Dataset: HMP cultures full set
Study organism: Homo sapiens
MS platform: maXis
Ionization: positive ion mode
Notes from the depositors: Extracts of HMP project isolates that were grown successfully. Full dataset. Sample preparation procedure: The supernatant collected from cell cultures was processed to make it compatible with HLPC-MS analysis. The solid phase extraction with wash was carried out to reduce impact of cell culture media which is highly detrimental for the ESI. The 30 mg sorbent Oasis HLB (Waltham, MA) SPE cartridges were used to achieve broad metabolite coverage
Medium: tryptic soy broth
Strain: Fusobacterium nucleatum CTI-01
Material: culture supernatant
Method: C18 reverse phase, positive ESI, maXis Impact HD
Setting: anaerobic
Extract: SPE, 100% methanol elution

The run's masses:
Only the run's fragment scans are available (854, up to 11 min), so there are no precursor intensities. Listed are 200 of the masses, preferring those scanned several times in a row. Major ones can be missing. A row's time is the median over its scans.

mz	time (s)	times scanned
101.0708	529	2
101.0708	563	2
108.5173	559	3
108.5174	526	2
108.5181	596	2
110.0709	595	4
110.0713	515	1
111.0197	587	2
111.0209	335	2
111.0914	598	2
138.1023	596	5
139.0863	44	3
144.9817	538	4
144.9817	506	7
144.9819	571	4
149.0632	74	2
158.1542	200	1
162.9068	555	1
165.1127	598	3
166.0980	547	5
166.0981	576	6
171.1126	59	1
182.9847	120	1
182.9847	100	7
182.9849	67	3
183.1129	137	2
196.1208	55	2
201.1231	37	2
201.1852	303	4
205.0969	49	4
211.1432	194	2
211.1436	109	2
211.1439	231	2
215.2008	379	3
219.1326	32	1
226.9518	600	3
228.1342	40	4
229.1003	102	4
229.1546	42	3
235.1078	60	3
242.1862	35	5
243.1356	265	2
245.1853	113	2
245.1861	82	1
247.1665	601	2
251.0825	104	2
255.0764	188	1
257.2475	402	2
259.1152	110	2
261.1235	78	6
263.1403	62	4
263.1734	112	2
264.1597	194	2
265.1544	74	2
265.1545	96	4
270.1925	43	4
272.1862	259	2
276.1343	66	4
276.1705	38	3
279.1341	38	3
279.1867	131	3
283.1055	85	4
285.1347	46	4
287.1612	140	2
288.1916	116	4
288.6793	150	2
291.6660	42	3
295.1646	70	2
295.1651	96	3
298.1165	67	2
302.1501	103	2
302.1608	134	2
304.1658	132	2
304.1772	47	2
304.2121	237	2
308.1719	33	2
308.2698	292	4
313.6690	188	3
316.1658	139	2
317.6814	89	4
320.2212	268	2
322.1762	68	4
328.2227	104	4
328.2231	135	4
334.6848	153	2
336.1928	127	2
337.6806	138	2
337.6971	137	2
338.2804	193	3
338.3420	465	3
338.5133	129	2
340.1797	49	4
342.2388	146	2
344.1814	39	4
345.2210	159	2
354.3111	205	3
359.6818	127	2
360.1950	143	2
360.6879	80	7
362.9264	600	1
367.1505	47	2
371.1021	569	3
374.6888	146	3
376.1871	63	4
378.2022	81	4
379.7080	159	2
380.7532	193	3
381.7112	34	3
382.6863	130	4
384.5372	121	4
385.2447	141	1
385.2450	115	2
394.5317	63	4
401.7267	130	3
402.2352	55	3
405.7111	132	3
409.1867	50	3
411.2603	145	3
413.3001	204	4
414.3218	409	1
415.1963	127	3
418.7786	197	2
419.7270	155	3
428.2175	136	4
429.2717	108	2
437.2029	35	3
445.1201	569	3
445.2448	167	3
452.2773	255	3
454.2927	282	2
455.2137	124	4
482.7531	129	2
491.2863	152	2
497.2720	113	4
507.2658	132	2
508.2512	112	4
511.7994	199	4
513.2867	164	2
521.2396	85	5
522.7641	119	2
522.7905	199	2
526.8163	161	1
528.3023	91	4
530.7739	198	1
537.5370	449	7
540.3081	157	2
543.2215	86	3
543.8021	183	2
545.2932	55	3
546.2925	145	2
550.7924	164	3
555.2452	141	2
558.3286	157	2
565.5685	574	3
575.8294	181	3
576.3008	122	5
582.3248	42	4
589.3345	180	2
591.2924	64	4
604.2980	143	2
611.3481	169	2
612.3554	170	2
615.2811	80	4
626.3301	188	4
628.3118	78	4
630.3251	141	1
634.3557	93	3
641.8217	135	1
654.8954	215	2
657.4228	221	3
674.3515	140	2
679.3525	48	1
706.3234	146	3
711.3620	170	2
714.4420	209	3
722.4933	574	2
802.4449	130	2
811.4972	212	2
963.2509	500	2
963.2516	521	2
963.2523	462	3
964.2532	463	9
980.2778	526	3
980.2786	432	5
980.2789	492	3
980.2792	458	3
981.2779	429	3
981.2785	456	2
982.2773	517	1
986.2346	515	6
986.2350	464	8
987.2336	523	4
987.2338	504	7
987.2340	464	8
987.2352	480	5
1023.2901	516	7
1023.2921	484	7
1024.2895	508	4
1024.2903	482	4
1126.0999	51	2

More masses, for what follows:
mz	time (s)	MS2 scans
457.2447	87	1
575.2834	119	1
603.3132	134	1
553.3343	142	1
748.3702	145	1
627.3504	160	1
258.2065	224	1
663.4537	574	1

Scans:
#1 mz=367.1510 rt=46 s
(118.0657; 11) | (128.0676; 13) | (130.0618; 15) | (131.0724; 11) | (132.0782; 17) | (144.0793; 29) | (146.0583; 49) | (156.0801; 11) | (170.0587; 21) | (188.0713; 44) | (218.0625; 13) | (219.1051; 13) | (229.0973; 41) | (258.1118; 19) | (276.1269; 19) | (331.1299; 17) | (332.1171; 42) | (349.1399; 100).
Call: Likely 1-beta-D-Glucopyranosyl-L-tryptophan, NC(Cc1cn(C2OC(CO)C(O)C(O)C2O)c2ccccc12)C(=O)O or a close isomer (C17H22N2O7, [M+H]+).
Chance of each structure for C17H22N2O7 [M+H]+: 1-beta-D-Glucopyranosyl-L-tryptophan, NC(Cc1cn(C2OC(CO)C(O)C(O)C2O)c2ccccc12)C(=O)O 0.18; Tryptophan 2-C-mannoside, NC(Cc1c(C2OC(CO)C(O)C(O)C2O)[nH]c2ccccc12)C(=O)O 0.11; none of these 0.71
Fragment ions: 118.0657: C8H8N+; 131.0724: C9H9N+•; 144.0793: C10H10N+; 156.0801: C11H10N+; 170.0587: C11H8NO+; 188.0713: C11H10NO2+; 219.1051: C16H13N+•; 229.0973: C13H13N2O2+; 258.1118: C15H16NO3+; 331.1299: C17H19N2O5+ (loss of 2 H2O); 349.1399: C17H21N2O6+ (loss of H2O)

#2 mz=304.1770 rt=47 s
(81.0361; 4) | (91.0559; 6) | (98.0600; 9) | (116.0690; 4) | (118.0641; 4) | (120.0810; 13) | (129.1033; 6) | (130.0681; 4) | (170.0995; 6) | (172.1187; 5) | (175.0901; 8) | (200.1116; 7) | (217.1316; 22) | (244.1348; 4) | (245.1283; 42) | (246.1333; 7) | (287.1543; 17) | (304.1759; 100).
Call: Likely N=C(N)NCCCC1NC(=O)C(Cc2ccccc2)NC1=O or a close isomer (C15H21N5O2, [M+H]+). Likely class: Carboxylic acids and derivatives.
Fragment ions: 98.0600: C5H8NO+; 118.0641: C8H8N+; 120.0810: C8H10N+; 172.1187: C6H14N5O+; 245.1283: C14H17N2O2+ (loss of CH5N3); 304.1759: C15H22N5O2+ precursor

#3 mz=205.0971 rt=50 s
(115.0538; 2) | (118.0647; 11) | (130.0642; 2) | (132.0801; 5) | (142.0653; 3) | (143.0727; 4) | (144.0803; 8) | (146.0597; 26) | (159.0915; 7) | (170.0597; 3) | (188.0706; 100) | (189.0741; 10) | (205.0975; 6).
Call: Tryptophan, C11H12N2O2, [M+H]+, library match (level 2). SMILES NC(Cc1c[nH]c2ccccc12)C(=O)O Could also be O=C(O)CNCc1c[nH]c2ccccc12.
Fragment ions: 115.0538: C9H7+ (loss of C2H6N2O2); 118.0647: C8H8N+ (loss of C3H5NO2); 130.0642: C9H8N+ (loss of C2H5NO2); 132.0801: C9H10N+ (loss of C2H3NO2); 142.0653: C10H8N+ (loss of CH5NO2); 144.0803: C10H10N+ (loss of CH3NO2); 146.0597: C9H8NO+ (loss of C2H5NO); 159.0915: C10H11N2+ (loss of CH2O2); 170.0597: C11H8NO+ (loss of H2O + NH3); 188.0706: C11H10NO2+ (loss of NH3); 205.0975: C11H13N2O2+ precursor

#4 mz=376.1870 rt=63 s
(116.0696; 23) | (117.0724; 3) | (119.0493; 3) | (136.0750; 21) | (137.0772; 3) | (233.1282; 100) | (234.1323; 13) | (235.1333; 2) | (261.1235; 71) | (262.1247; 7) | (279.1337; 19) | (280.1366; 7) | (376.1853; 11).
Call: Likely Pro-Tyr-Pro, O=C(NC(Cc1ccc(O)cc1)C(=O)N1CCCC1C(=O)O)C1CCCN1 or a close isomer (C19H25N3O5, [M+H]+).
Fragment ions: 116.0696: C5H10NO2+; 136.0750: C8H10NO+; 233.1282: C13H17N2O2+; 261.1235: C14H17N2O3+; 279.1337: C14H19N2O4+ (loss of C5H7NO); 376.1853: C19H26N3O5+ precursor

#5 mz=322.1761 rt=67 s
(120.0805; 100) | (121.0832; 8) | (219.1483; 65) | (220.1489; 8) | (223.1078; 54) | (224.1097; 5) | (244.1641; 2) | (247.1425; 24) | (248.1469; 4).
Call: Likely Val-Phe-Gly, CC(C)C(N)C(=O)NC(Cc1ccccc1)C(=O)NCC(=O)O or a close isomer (C16H23N3O4, [M+H]+).
Fragment ions: 120.0805: C8H10N+; 219.1483: C13H19N2O+; 223.1078: C11H15N2O3+ (loss of C5H9NO); 247.1425: C14H19N2O2+ (loss of C2H5NO2)

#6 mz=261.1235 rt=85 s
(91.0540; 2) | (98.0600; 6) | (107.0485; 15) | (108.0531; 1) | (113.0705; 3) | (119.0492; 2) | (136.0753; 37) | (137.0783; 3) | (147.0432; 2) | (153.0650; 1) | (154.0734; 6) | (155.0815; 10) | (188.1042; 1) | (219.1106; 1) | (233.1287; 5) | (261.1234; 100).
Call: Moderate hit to cyclo(tyrosyl-prolyl), c1cc(CC2N=C(O)C3CCCN3C2=O)ccc1O; C14H16N2O3 as [M+H]+. The formula is firmer than the structure. Compound class: Carboxylic acids and derivatives.
Fragment ions: 91.0540: C7H7+; 98.0600: C5H8NO+; 107.0485: C7H7O+; 113.0705: C5H9N2O+; 119.0492: C8H7O+; 136.0753: C8H10NO+; 147.0432: C9H7O2+; 153.0650: C7H9N2O2+; 154.0734: C7H10N2O2+•; 155.0815: C7H11N2O2+; 233.1287: C13H17N2O2+ (loss of CO); 261.1234: C14H17N2O3+ precursor

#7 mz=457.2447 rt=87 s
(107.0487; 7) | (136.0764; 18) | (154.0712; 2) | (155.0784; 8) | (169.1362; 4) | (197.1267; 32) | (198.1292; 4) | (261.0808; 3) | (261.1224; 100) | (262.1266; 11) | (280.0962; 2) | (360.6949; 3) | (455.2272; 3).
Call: Tentatively Mabetailiamide, CC(C)C1NC(=O)C2CCCN2C(=O)C(Cc2ccc(O)cc2)NC(=O)C2CCCN2C1=O or a related isomer (C24H32N4O5, [M+H]+). Likely class: Carboxylic acids and derivatives.
Fragment ions: 107.0487: C7H7O+; 136.0764: C8H10NO+; 197.1267: C10H17N2O2+; 261.1224: C14H17N2O3+

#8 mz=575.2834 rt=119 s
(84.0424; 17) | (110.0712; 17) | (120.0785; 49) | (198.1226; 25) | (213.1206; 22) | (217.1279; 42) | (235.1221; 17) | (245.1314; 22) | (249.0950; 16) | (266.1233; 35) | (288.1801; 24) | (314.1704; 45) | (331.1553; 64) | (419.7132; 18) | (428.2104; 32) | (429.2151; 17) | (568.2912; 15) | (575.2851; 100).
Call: Tentatively NC(=O)CCC(NC(=O)C1CCCN1C(=O)C1CCCN1C(=O)C(N)Cc1ccccc1)C(=O)NC(CO)C(=O)O or a related isomer (C27H38N6O8, [M+H]+). Likely class: Polypeptides. This scan alone may not settle the call.
Fragment ions: 110.0712: C5H8N3+; 198.1226: C9H16N3O2+; 213.1206: C8H15N5O2+•; 217.1279: C8H17N4O3+; 235.1221: C16H15N2+; 245.1314: C19H17+; 314.1704: C14H24N3O5+; 428.2104: C18H30N5O7+; 575.2851: C27H39N6O8+ precursor

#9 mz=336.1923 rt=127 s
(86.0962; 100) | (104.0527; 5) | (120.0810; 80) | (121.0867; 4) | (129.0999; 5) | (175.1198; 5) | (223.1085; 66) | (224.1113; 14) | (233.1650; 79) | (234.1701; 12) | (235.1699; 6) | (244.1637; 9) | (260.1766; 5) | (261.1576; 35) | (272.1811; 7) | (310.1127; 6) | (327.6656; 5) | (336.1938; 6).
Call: Tentatively Leu-Phe-Gly, CC(C)CC(N)C(=O)NC(Cc1ccccc1)C(=O)NCC(=O)O or a related isomer (C17H25N3O4, [M+H]+). Likely class: Polypeptides.
Chance of each structure for C17H25N3O4 [M+H]+: Leu-Phe-Gly, CC(C)CC(N)C(=O)NC(Cc1ccccc1)C(=O)NCC(=O)O 0.38; Ile-Phe-Gly, CCC(C)C(N)C(=O)NC(Cc1ccccc1)C(=O)NCC(=O)O 0.07; none of these 0.55
Fragment ions: 86.0962: C5H12N+; 120.0810: C8H10N+; 223.1085: C11H15N2O3+; 233.1650: C14H21N2O+; 244.1637: C11H22N3O3+ (loss of C6H4O); 261.1576: C15H21N2O2+ (loss of C2H5NO2); 336.1938: C17H26N3O4+ precursor

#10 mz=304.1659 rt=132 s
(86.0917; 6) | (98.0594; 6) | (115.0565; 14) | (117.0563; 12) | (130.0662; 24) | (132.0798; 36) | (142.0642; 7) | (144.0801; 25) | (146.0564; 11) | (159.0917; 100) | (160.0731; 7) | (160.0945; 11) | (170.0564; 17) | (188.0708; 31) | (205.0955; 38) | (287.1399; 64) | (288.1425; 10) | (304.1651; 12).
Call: Tentatively tryptophylvaline, CC(C)C(NC(=O)C(N)Cc1c[nH]c2ccccc12)C(=O)O or a related isomer (C16H21N3O3, [M+H]+). Likely class: Carboxylic acids and derivatives.
Fragment ions: 98.0594: C5H8NO+; 117.0563: C8H7N+•; 132.0798: C9H10N+; 142.0642: C10H8N+; 144.0801: C10H10N+; 146.0564: C4H8N3O3+; 159.0917: C10H11N2+; 170.0564: C6H8N3O3+; 188.0708: C11H10NO2+; 205.0955: C11H13N2O2+ (loss of C5H9NO); 287.1399: C16H19N2O3+ (loss of NH3); 304.1651: C16H22N3O3+ precursor

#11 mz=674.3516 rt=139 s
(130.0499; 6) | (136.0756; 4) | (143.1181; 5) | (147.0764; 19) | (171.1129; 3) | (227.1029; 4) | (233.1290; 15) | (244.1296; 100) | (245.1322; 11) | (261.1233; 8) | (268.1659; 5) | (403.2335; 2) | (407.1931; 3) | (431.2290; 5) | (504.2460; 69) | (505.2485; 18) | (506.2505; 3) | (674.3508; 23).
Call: Tentatively CC(N)C(=O)NC(C(=O)N1CCCC1C(=O)NC(Cc1ccc(O)cc1)C(=O)N1CCCC1C(=O)NC(CCC(N)=O)C(=O)O)C(C)C or a related isomer (C32H47N7O9, [M+H]+).
Fragment ions: 130.0499: C5H8NO3+; 136.0756: C8H10NO+; 143.1181: C7H15N2O+; 147.0764: C5H11N2O3+; 233.1290: C13H17N2O2+; 261.1233: C14H17N2O3+; 268.1659: C13H22N3O3+; 674.3508: C32H48N7O9+ precursor

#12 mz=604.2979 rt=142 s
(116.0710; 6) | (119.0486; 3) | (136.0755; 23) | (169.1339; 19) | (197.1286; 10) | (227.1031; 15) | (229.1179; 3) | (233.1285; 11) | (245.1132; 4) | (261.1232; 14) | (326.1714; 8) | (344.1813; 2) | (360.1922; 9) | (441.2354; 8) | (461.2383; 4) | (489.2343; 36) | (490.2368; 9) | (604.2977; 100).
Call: Likely beta-casochemotide-1, CC(C)C(NC(=O)C1CCCN1C(=O)C(N)Cc1ccc(O)cc1)C(=O)NC(CCC(=O)O)C(=O)N1CCCC1C(=O)O or a close isomer (C29H41N5O9, [M+H]+). Likely class: Polypeptides.
Fragment ions: 116.0710: C5H10NO2+; 119.0486: C8H7O+; 136.0755: C8H10NO+; 169.1339: C9H17N2O+; 197.1286: C10H17N2O2+; 227.1031: C10H15N2O4+; 229.1179: C10H17N2O4+; 233.1285: C13H17N2O2+; 245.1132: C10H17N2O5+; 261.1232: C14H17N2O3+; 344.1813: C15H26N3O6+; 461.2383: C23H33N4O6+; 489.2343: C24H33N4O7+; 604.2977: C29H42N5O9+ precursor

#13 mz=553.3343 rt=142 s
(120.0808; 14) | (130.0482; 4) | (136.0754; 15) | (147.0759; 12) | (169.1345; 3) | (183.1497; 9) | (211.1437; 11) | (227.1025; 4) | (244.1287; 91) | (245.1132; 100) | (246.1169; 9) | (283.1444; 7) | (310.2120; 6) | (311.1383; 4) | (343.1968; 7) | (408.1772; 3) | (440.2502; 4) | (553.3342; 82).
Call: Tentatively CC(C)CC(N)C(=O)N1CCCC1C(=O)NC(C(=O)N1CCCC1C(=O)NC(CCC(N)=O)C(=O)O)C(C)C or a related isomer (C26H44N6O7, [M+H]+).
Fragment ions: 120.0808: C8H10N+; 136.0754: C8H10NO+; 147.0759: C5H11N2O3+; 183.1497: C10H19N2O+; 211.1437: C11H19N2O2+; 244.1287: C10H18N3O4+; 283.1444: C17H19N2O2+; 310.2120: C16H28N3O3+; 343.1968: C15H27N4O5+; 553.3342: C26H45N6O7+ precursor

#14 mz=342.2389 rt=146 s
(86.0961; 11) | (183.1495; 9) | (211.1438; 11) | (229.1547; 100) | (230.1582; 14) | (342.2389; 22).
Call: C17H31N3O4, seen as [M+H]+. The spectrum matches diprotin A, CCC(C)C(N)C(=O)N1CCCC1C(=O)NC(C(=O)O)C(C)CC (MSI level 2). A positional isomer or stereoisomer could give the same spectrum. Compound class: Organic acids and derivatives > Carboxylic acids and derivatives.
Fragment ions: 86.0961: C5H12N+; 183.1495: C10H19N2O+; 211.1438: C11H19N2O2+; 229.1547: C11H21N2O3+; 342.2389: C17H32N3O4+ precursor

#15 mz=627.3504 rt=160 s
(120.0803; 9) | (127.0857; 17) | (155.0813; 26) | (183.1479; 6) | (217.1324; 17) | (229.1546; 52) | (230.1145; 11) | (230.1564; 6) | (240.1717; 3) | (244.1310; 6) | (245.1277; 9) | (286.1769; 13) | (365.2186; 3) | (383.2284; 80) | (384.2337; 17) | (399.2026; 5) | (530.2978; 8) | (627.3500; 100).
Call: Likely Isoleucine, L-prolyl-phenylalanyl-prolylglycyl-prolyl-, CCC(C)C(NC(=O)C1CCCN1C(=O)CNC(=O)C1CCCN1C(=O)C(Cc1ccccc1)NC(=O)C1CCCN1)C(=O)O or a close isomer (C32H46N6O7, [M+H]+). Likely class: Polypeptides.
Fragment ions: 120.0803: C8H10N+; 127.0857: C6H11N2O+; 155.0813: C7H11N2O2+; 183.1479: C10H19N2O+; 217.1324: C13H17N2O+; 229.1546: C11H21N2O3+; 245.1277: C14H17N2O2+; 383.2284: C18H31N4O5+; 399.2026: C21H27N4O4+; 530.2978: C27H40N5O6+ (loss of C5H7NO); 627.3500: C32H47N6O7+ precursor

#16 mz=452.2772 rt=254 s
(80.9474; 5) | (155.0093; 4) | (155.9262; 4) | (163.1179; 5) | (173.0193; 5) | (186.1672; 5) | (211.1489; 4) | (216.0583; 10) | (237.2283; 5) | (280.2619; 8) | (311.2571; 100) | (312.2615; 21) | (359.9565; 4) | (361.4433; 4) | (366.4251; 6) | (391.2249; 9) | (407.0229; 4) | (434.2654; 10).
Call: [M+H]+ of LPE 16:1, C21H42NO7P (rule-based lipid annotation). The chain is known only by its carbons and double bonds.
Fragment ions: 173.0193: C3H10O6P+; 280.2619: C18H34NO+; 311.2571: C19H35O3+; 391.2249: C19H36O6P+ (loss of C2H7NO); 434.2654: C21H41NO6P+ (loss of H2O)

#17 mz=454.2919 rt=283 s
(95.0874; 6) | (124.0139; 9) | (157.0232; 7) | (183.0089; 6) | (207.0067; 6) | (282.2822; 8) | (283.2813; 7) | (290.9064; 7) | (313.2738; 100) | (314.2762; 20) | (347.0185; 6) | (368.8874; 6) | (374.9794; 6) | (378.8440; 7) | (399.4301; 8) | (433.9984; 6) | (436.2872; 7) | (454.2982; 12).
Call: Lipid: LPE 16:0 (C21H44NO7P, [M+H]+). Branching and the place of the chain on the backbone are not determined.
Fragment ions: 313.2738: C19H37O3+

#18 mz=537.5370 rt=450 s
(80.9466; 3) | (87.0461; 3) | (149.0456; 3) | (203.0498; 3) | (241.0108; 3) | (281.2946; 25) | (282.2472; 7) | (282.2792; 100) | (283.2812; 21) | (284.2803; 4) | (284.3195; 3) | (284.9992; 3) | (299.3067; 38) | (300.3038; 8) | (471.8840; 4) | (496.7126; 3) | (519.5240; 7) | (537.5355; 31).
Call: Tentatively N-[2-(hexadecanoylamino)ethyl]hexadecanamide, CCCCCCCCCCCCCCCC(=O)NCCNC(=O)CCCCCCCCCCCCCCC or a related isomer (C34H68N2O2, [M+H]+). Likely class: Fatty Acyls.
Fragment ions: 281.2946: C18H37N2+; 282.2792: C18H36NO+; 299.3067: C18H39N2O+; 519.5240: C34H67N2O+ (loss of H2O); 537.5355: C34H69N2O2+ precursor

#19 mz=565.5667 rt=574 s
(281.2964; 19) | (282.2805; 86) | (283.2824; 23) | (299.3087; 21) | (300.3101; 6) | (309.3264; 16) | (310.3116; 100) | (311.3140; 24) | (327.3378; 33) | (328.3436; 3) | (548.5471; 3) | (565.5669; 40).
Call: Likely N-[2-(hexadecanoylamino)ethyl]octadecanamide, CCCCCCCCCCCCCCCCCC(=O)NCCNC(=O)CCCCCCCCCCCCCCC or a close isomer (C36H72N2O2, [M+H]+).
Fragment ions: 281.2964: C18H37N2+; 282.2805: C18H36NO+; 309.3264: C20H41N2+; 310.3116: C20H40NO+; 327.3378: C20H43N2O+; 565.5669: C36H73N2O2+ precursor

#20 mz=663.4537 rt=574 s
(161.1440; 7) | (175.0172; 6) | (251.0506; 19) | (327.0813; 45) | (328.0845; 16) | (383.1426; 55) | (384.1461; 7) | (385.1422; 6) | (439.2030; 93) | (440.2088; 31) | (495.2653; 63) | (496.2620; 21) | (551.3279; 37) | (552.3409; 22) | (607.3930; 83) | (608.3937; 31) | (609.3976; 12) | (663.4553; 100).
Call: Formula C42H63O4P, ion [M+H]+. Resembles Tris(2,4-di-tert-butylphenyl)phosphate (CC(C)(C)c1ccc(OP(=O)(Oc2ccc(C(C)(C)C)cc2C(C)(C)C)Oc2ccc(C(C)(C)C)cc2C(C)(C)C)c(C(C)(C)C)c1) but not peak for peak; possibly an isomer.
Fragment ions: 439.2030: C26H32O4P+; 495.2653: C30H40O4P+; 551.3279: C34H48O4P+; 607.3930: C38H56O4P+ (loss of C4H8); 663.4553: C42H64O4P+ precursor

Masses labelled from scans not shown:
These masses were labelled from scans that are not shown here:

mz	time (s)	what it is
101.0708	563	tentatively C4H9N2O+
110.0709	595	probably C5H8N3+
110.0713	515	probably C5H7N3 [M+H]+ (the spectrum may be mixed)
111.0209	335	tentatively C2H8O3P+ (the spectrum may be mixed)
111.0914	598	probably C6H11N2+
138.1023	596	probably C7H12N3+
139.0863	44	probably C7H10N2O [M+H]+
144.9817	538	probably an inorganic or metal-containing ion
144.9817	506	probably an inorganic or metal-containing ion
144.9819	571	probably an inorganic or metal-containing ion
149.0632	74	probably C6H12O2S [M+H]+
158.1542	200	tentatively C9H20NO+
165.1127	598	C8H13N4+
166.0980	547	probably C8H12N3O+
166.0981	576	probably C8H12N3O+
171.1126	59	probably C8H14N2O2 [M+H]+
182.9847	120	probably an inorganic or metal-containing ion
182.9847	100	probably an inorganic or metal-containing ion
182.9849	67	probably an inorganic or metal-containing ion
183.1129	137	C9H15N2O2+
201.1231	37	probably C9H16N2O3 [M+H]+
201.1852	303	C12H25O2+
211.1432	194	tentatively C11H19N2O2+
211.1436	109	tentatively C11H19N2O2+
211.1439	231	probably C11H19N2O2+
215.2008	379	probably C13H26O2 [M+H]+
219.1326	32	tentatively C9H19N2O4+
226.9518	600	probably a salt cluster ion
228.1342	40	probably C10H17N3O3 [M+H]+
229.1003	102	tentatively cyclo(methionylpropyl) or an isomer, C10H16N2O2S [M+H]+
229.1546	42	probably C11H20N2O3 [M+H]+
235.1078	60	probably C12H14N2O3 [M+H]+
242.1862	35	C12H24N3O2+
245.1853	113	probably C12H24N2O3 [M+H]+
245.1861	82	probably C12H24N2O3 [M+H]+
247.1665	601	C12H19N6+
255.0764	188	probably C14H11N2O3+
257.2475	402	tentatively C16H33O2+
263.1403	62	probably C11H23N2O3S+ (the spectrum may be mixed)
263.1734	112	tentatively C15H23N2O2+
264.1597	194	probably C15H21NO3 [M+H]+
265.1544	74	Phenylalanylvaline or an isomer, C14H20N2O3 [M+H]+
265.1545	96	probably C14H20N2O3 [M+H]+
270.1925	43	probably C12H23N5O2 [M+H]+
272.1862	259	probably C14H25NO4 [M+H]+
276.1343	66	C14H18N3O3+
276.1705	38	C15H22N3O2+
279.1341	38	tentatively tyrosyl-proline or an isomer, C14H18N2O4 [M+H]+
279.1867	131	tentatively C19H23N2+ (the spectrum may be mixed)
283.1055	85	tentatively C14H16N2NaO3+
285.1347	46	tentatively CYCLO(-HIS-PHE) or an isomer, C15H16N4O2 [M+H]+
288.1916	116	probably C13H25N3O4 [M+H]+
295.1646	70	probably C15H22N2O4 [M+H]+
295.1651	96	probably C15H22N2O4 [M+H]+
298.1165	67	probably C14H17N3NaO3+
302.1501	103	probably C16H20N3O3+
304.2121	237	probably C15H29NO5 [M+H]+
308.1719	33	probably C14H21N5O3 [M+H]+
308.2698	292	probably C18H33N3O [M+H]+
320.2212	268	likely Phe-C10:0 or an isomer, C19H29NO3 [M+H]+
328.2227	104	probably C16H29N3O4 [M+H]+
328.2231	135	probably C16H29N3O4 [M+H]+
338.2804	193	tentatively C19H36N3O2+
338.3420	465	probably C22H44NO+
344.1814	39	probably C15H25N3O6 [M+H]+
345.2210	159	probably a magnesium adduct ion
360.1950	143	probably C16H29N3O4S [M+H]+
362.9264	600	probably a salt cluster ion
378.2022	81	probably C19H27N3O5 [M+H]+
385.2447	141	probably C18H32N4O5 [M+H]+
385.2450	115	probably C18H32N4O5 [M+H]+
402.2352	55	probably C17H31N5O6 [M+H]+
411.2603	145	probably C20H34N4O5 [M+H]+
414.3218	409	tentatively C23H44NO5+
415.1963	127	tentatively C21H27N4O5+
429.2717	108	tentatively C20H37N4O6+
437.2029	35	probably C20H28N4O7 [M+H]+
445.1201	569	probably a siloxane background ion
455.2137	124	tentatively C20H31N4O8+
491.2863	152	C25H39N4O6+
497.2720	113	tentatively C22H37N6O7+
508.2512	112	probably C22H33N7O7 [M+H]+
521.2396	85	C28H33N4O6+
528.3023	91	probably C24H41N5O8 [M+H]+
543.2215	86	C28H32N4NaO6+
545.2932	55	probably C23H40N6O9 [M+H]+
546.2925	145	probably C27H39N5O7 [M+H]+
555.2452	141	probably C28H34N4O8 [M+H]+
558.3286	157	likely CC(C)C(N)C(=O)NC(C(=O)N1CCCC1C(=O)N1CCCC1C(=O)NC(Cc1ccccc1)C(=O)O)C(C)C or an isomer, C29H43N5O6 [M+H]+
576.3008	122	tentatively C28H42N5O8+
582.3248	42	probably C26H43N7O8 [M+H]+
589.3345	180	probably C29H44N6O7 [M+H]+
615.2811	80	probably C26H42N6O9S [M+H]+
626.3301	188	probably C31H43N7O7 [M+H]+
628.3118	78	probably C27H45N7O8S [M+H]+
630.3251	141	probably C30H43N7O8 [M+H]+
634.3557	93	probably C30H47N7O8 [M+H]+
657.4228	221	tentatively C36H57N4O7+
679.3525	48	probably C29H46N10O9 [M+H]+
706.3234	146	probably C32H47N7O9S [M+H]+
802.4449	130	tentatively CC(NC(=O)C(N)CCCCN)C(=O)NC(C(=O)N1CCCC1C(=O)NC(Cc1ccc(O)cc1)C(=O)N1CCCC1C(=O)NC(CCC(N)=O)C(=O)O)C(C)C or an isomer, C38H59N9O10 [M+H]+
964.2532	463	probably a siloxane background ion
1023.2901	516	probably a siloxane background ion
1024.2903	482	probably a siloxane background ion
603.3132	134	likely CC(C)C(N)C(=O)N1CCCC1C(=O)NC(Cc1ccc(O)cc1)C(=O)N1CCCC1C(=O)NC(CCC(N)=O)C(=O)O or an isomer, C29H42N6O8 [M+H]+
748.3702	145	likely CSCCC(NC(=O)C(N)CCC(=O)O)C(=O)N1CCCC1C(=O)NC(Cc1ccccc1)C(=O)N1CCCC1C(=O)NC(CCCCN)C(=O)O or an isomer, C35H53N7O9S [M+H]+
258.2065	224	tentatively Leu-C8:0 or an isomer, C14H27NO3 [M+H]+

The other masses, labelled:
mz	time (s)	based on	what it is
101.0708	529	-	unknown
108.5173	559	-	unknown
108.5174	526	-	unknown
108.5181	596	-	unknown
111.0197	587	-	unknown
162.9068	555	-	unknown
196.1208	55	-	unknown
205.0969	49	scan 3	putatively Tryptophan or an isomer, C11H12N2O2 [M+H]+
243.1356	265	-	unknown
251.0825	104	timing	probably [M+Na]+ of the molecule that gives 229.1003 (tentatively cyclo(methionylpropyl) or an isomer)
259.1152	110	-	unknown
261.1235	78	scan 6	tentatively cyclo(tyrosyl-prolyl) or an isomer, C14H16N2O3 [M+H]+
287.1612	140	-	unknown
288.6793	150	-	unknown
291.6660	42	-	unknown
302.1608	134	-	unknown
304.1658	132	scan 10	tentatively tryptophylvaline or an isomer, C16H21N3O3 [M+H]+
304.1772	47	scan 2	likely N=C(N)NCCCC1NC(=O)C(Cc2ccccc2)NC1=O or an isomer, C15H21N5O2 [M+H]+
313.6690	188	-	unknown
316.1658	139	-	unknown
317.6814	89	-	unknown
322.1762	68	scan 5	likely Val-Phe-Gly or an isomer, C16H23N3O4 [M+H]+
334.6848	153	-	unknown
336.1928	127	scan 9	tentatively Leu-Phe-Gly or an isomer, C17H25N3O4 [M+H]+
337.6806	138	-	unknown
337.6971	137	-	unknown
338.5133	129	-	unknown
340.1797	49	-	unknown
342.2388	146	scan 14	putatively diprotin A or an isomer, C17H31N3O4 [M+H]+
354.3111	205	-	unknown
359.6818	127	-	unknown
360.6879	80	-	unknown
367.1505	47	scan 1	likely 1-beta-D-Glucopyranosyl-L-tryptophan or an isomer, C17H22N2O7 [M+H]+
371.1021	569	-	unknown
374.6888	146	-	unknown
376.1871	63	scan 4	likely Pro-Tyr-Pro or an isomer, C19H25N3O5 [M+H]+
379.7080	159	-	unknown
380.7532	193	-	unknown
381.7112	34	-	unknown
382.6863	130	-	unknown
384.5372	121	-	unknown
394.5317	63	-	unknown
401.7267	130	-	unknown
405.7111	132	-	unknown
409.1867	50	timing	probably [2M+H]+ of the molecule that gives 205.0969 (putatively Tryptophan or an isomer)
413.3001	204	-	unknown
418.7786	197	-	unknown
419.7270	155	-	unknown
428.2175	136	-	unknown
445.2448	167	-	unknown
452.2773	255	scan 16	LPE 16:1, C21H42NO7P [M+H]+
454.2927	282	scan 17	LPE 16:0, C21H44NO7P [M+H]+
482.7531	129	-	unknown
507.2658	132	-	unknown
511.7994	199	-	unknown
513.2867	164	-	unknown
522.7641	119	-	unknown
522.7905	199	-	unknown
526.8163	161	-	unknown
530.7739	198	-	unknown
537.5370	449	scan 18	tentatively N-[2-(hexadecanoylamino)ethyl]hexadecanamide or an isomer, C34H68N2O2 [M+H]+, usually a lab contaminant
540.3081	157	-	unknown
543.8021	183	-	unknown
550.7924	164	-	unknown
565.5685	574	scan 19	likely N-[2-(hexadecanoylamino)ethyl]octadecanamide or an isomer, C36H72N2O2 [M+H]+, usually a lab contaminant
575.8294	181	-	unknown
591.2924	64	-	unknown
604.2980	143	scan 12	likely beta-casochemotide-1 or an isomer, C29H41N5O9 [M+H]+
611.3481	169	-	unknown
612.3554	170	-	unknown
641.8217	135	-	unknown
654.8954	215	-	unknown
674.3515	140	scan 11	tentatively CC(N)C(=O)NC(C(=O)N1CCCC1C(=O)NC(Cc1ccc(O)cc1)C(=O)N1CCCC1C(=O)NC(CCC(N)=O)C(=O)O)C(C)C or an isomer, C32H47N7O9 [M+H]+
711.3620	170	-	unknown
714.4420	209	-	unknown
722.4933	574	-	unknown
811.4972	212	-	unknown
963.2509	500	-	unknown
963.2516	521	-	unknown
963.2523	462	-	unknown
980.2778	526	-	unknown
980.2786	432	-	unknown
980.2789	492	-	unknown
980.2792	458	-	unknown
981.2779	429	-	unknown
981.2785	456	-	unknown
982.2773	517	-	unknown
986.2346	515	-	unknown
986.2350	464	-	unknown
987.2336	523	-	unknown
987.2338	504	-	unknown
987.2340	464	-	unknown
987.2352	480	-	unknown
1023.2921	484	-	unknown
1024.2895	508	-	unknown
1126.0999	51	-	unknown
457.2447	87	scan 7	tentatively Mabetailiamide or an isomer, C24H32N4O5 [M+H]+
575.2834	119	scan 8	tentatively NC(=O)CCC(NC(=O)C1CCCN1C(=O)C1CCCN1C(=O)C(N)Cc1ccccc1)C(=O)NC(CO)C(=O)O or an isomer, C27H38N6O8 [M+H]+
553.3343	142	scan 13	tentatively CC(C)CC(N)C(=O)N1CCCC1C(=O)NC(C(=O)N1CCCC1C(=O)NC(CCC(N)=O)C(=O)O)C(C)C or an isomer, C26H44N6O7 [M+H]+
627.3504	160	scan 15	likely Isoleucine, L-prolyl-phenylalanyl-prolylglycyl-prolyl- or an isomer, C32H46N6O7 [M+H]+
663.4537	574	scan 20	tentatively Tris(2,4-di-tert-butylphenyl)phosphate or an isomer, C42H63O4P [M+H]+, usually a lab contaminant

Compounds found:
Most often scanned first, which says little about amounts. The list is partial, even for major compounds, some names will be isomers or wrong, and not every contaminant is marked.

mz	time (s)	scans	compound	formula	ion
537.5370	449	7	tentatively N-[2-(hexadecanoylamino)ethyl]hexadecanamide or an isomer, usually a lab contaminant	C34H68N2O2	[M+H]+
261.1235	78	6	tentatively cyclo(tyrosyl-prolyl) or an isomer	C14H16N2O3	[M+H]+
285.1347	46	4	tentatively CYCLO(-HIS-PHE) or an isomer	C15H16N4O2	[M+H]+
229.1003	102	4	tentatively cyclo(methionylpropyl) or an isomer	C10H16N2O2S	[M+H]+
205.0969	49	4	putatively Tryptophan or an isomer	C11H12N2O2	[M+H]+
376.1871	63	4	likely Pro-Tyr-Pro or an isomer	C19H25N3O5	[M+H]+
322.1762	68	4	likely Val-Phe-Gly or an isomer	C16H23N3O4	[M+H]+
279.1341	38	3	tentatively tyrosyl-proline or an isomer	C14H18N2O4	[M+H]+
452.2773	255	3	LPE 16:1	C21H42NO7P	[M+H]+
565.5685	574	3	likely N-[2-(hexadecanoylamino)ethyl]octadecanamide or an isomer, usually a lab contaminant	C36H72N2O2	[M+H]+
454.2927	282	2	LPE 16:0	C21H44NO7P	[M+H]+
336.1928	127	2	tentatively Leu-Phe-Gly or an isomer	C17H25N3O4	[M+H]+
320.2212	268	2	likely Phe-C10:0 or an isomer	C19H29NO3	[M+H]+
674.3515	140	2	tentatively CC(N)C(=O)NC(C(=O)N1CCCC1C(=O)NC(Cc1ccc(O)cc1)C(=O)N1CCCC1C(=O)NC(CCC(N)=O)C(=O)O)C(C)C or an isomer	C32H47N7O9	[M+H]+
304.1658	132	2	tentatively tryptophylvaline or an isomer	C16H21N3O3	[M+H]+
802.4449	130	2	tentatively CC(NC(=O)C(N)CCCCN)C(=O)NC(C(=O)N1CCCC1C(=O)NC(Cc1ccc(O)cc1)C(=O)N1CCCC1C(=O)NC(CCC(N)=O)C(=O)O)C(C)C or an isomer	C38H59N9O10	[M+H]+
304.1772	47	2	likely N=C(N)NCCCC1NC(=O)C(Cc2ccccc2)NC1=O or an isomer	C15H21N5O2	[M+H]+
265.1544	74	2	Phenylalanylvaline or an isomer	C14H20N2O3	[M+H]+
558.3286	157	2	likely CC(C)C(N)C(=O)NC(C(=O)N1CCCC1C(=O)N1CCCC1C(=O)NC(Cc1ccccc1)C(=O)O)C(C)C or an isomer	C29H43N5O6	[M+H]+
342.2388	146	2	putatively diprotin A or an isomer	C17H31N3O4	[M+H]+
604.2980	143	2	likely beta-casochemotide-1 or an isomer	C29H41N5O9	[M+H]+
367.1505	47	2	likely 1-beta-D-Glucopyranosyl-L-tryptophan or an isomer	C17H22N2O7	[M+H]+
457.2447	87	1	tentatively Mabetailiamide or an isomer	C24H32N4O5	[M+H]+
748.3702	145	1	likely CSCCC(NC(=O)C(N)CCC(=O)O)C(=O)N1CCCC1C(=O)NC(Cc1ccccc1)C(=O)N1CCCC1C(=O)NC(CCCCN)C(=O)O or an isomer	C35H53N7O9S	[M+H]+
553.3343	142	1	tentatively CC(C)CC(N)C(=O)N1CCCC1C(=O)NC(C(=O)N1CCCC1C(=O)NC(CCC(N)=O)C(=O)O)C(C)C or an isomer	C26H44N6O7	[M+H]+
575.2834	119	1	tentatively NC(=O)CCC(NC(=O)C1CCCN1C(=O)C1CCCN1C(=O)C(N)Cc1ccccc1)C(=O)NC(CO)C(=O)O or an isomer	C27H38N6O8	[M+H]+
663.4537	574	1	tentatively Tris(2,4-di-tert-butylphenyl)phosphate or an isomer, usually a lab contaminant	C42H63O4P	[M+H]+
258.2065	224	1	tentatively Leu-C8:0 or an isomer	C14H27NO3	[M+H]+
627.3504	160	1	likely Isoleucine, L-prolyl-phenylalanyl-prolylglycyl-prolyl- or an isomer	C32H46N6O7	[M+H]+
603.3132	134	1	likely CC(C)C(N)C(=O)N1CCCC1C(=O)NC(Cc1ccc(O)cc1)C(=O)N1CCCC1C(=O)NC(CCC(N)=O)C(=O)O or an isomer	C29H42N6O8	[M+H]+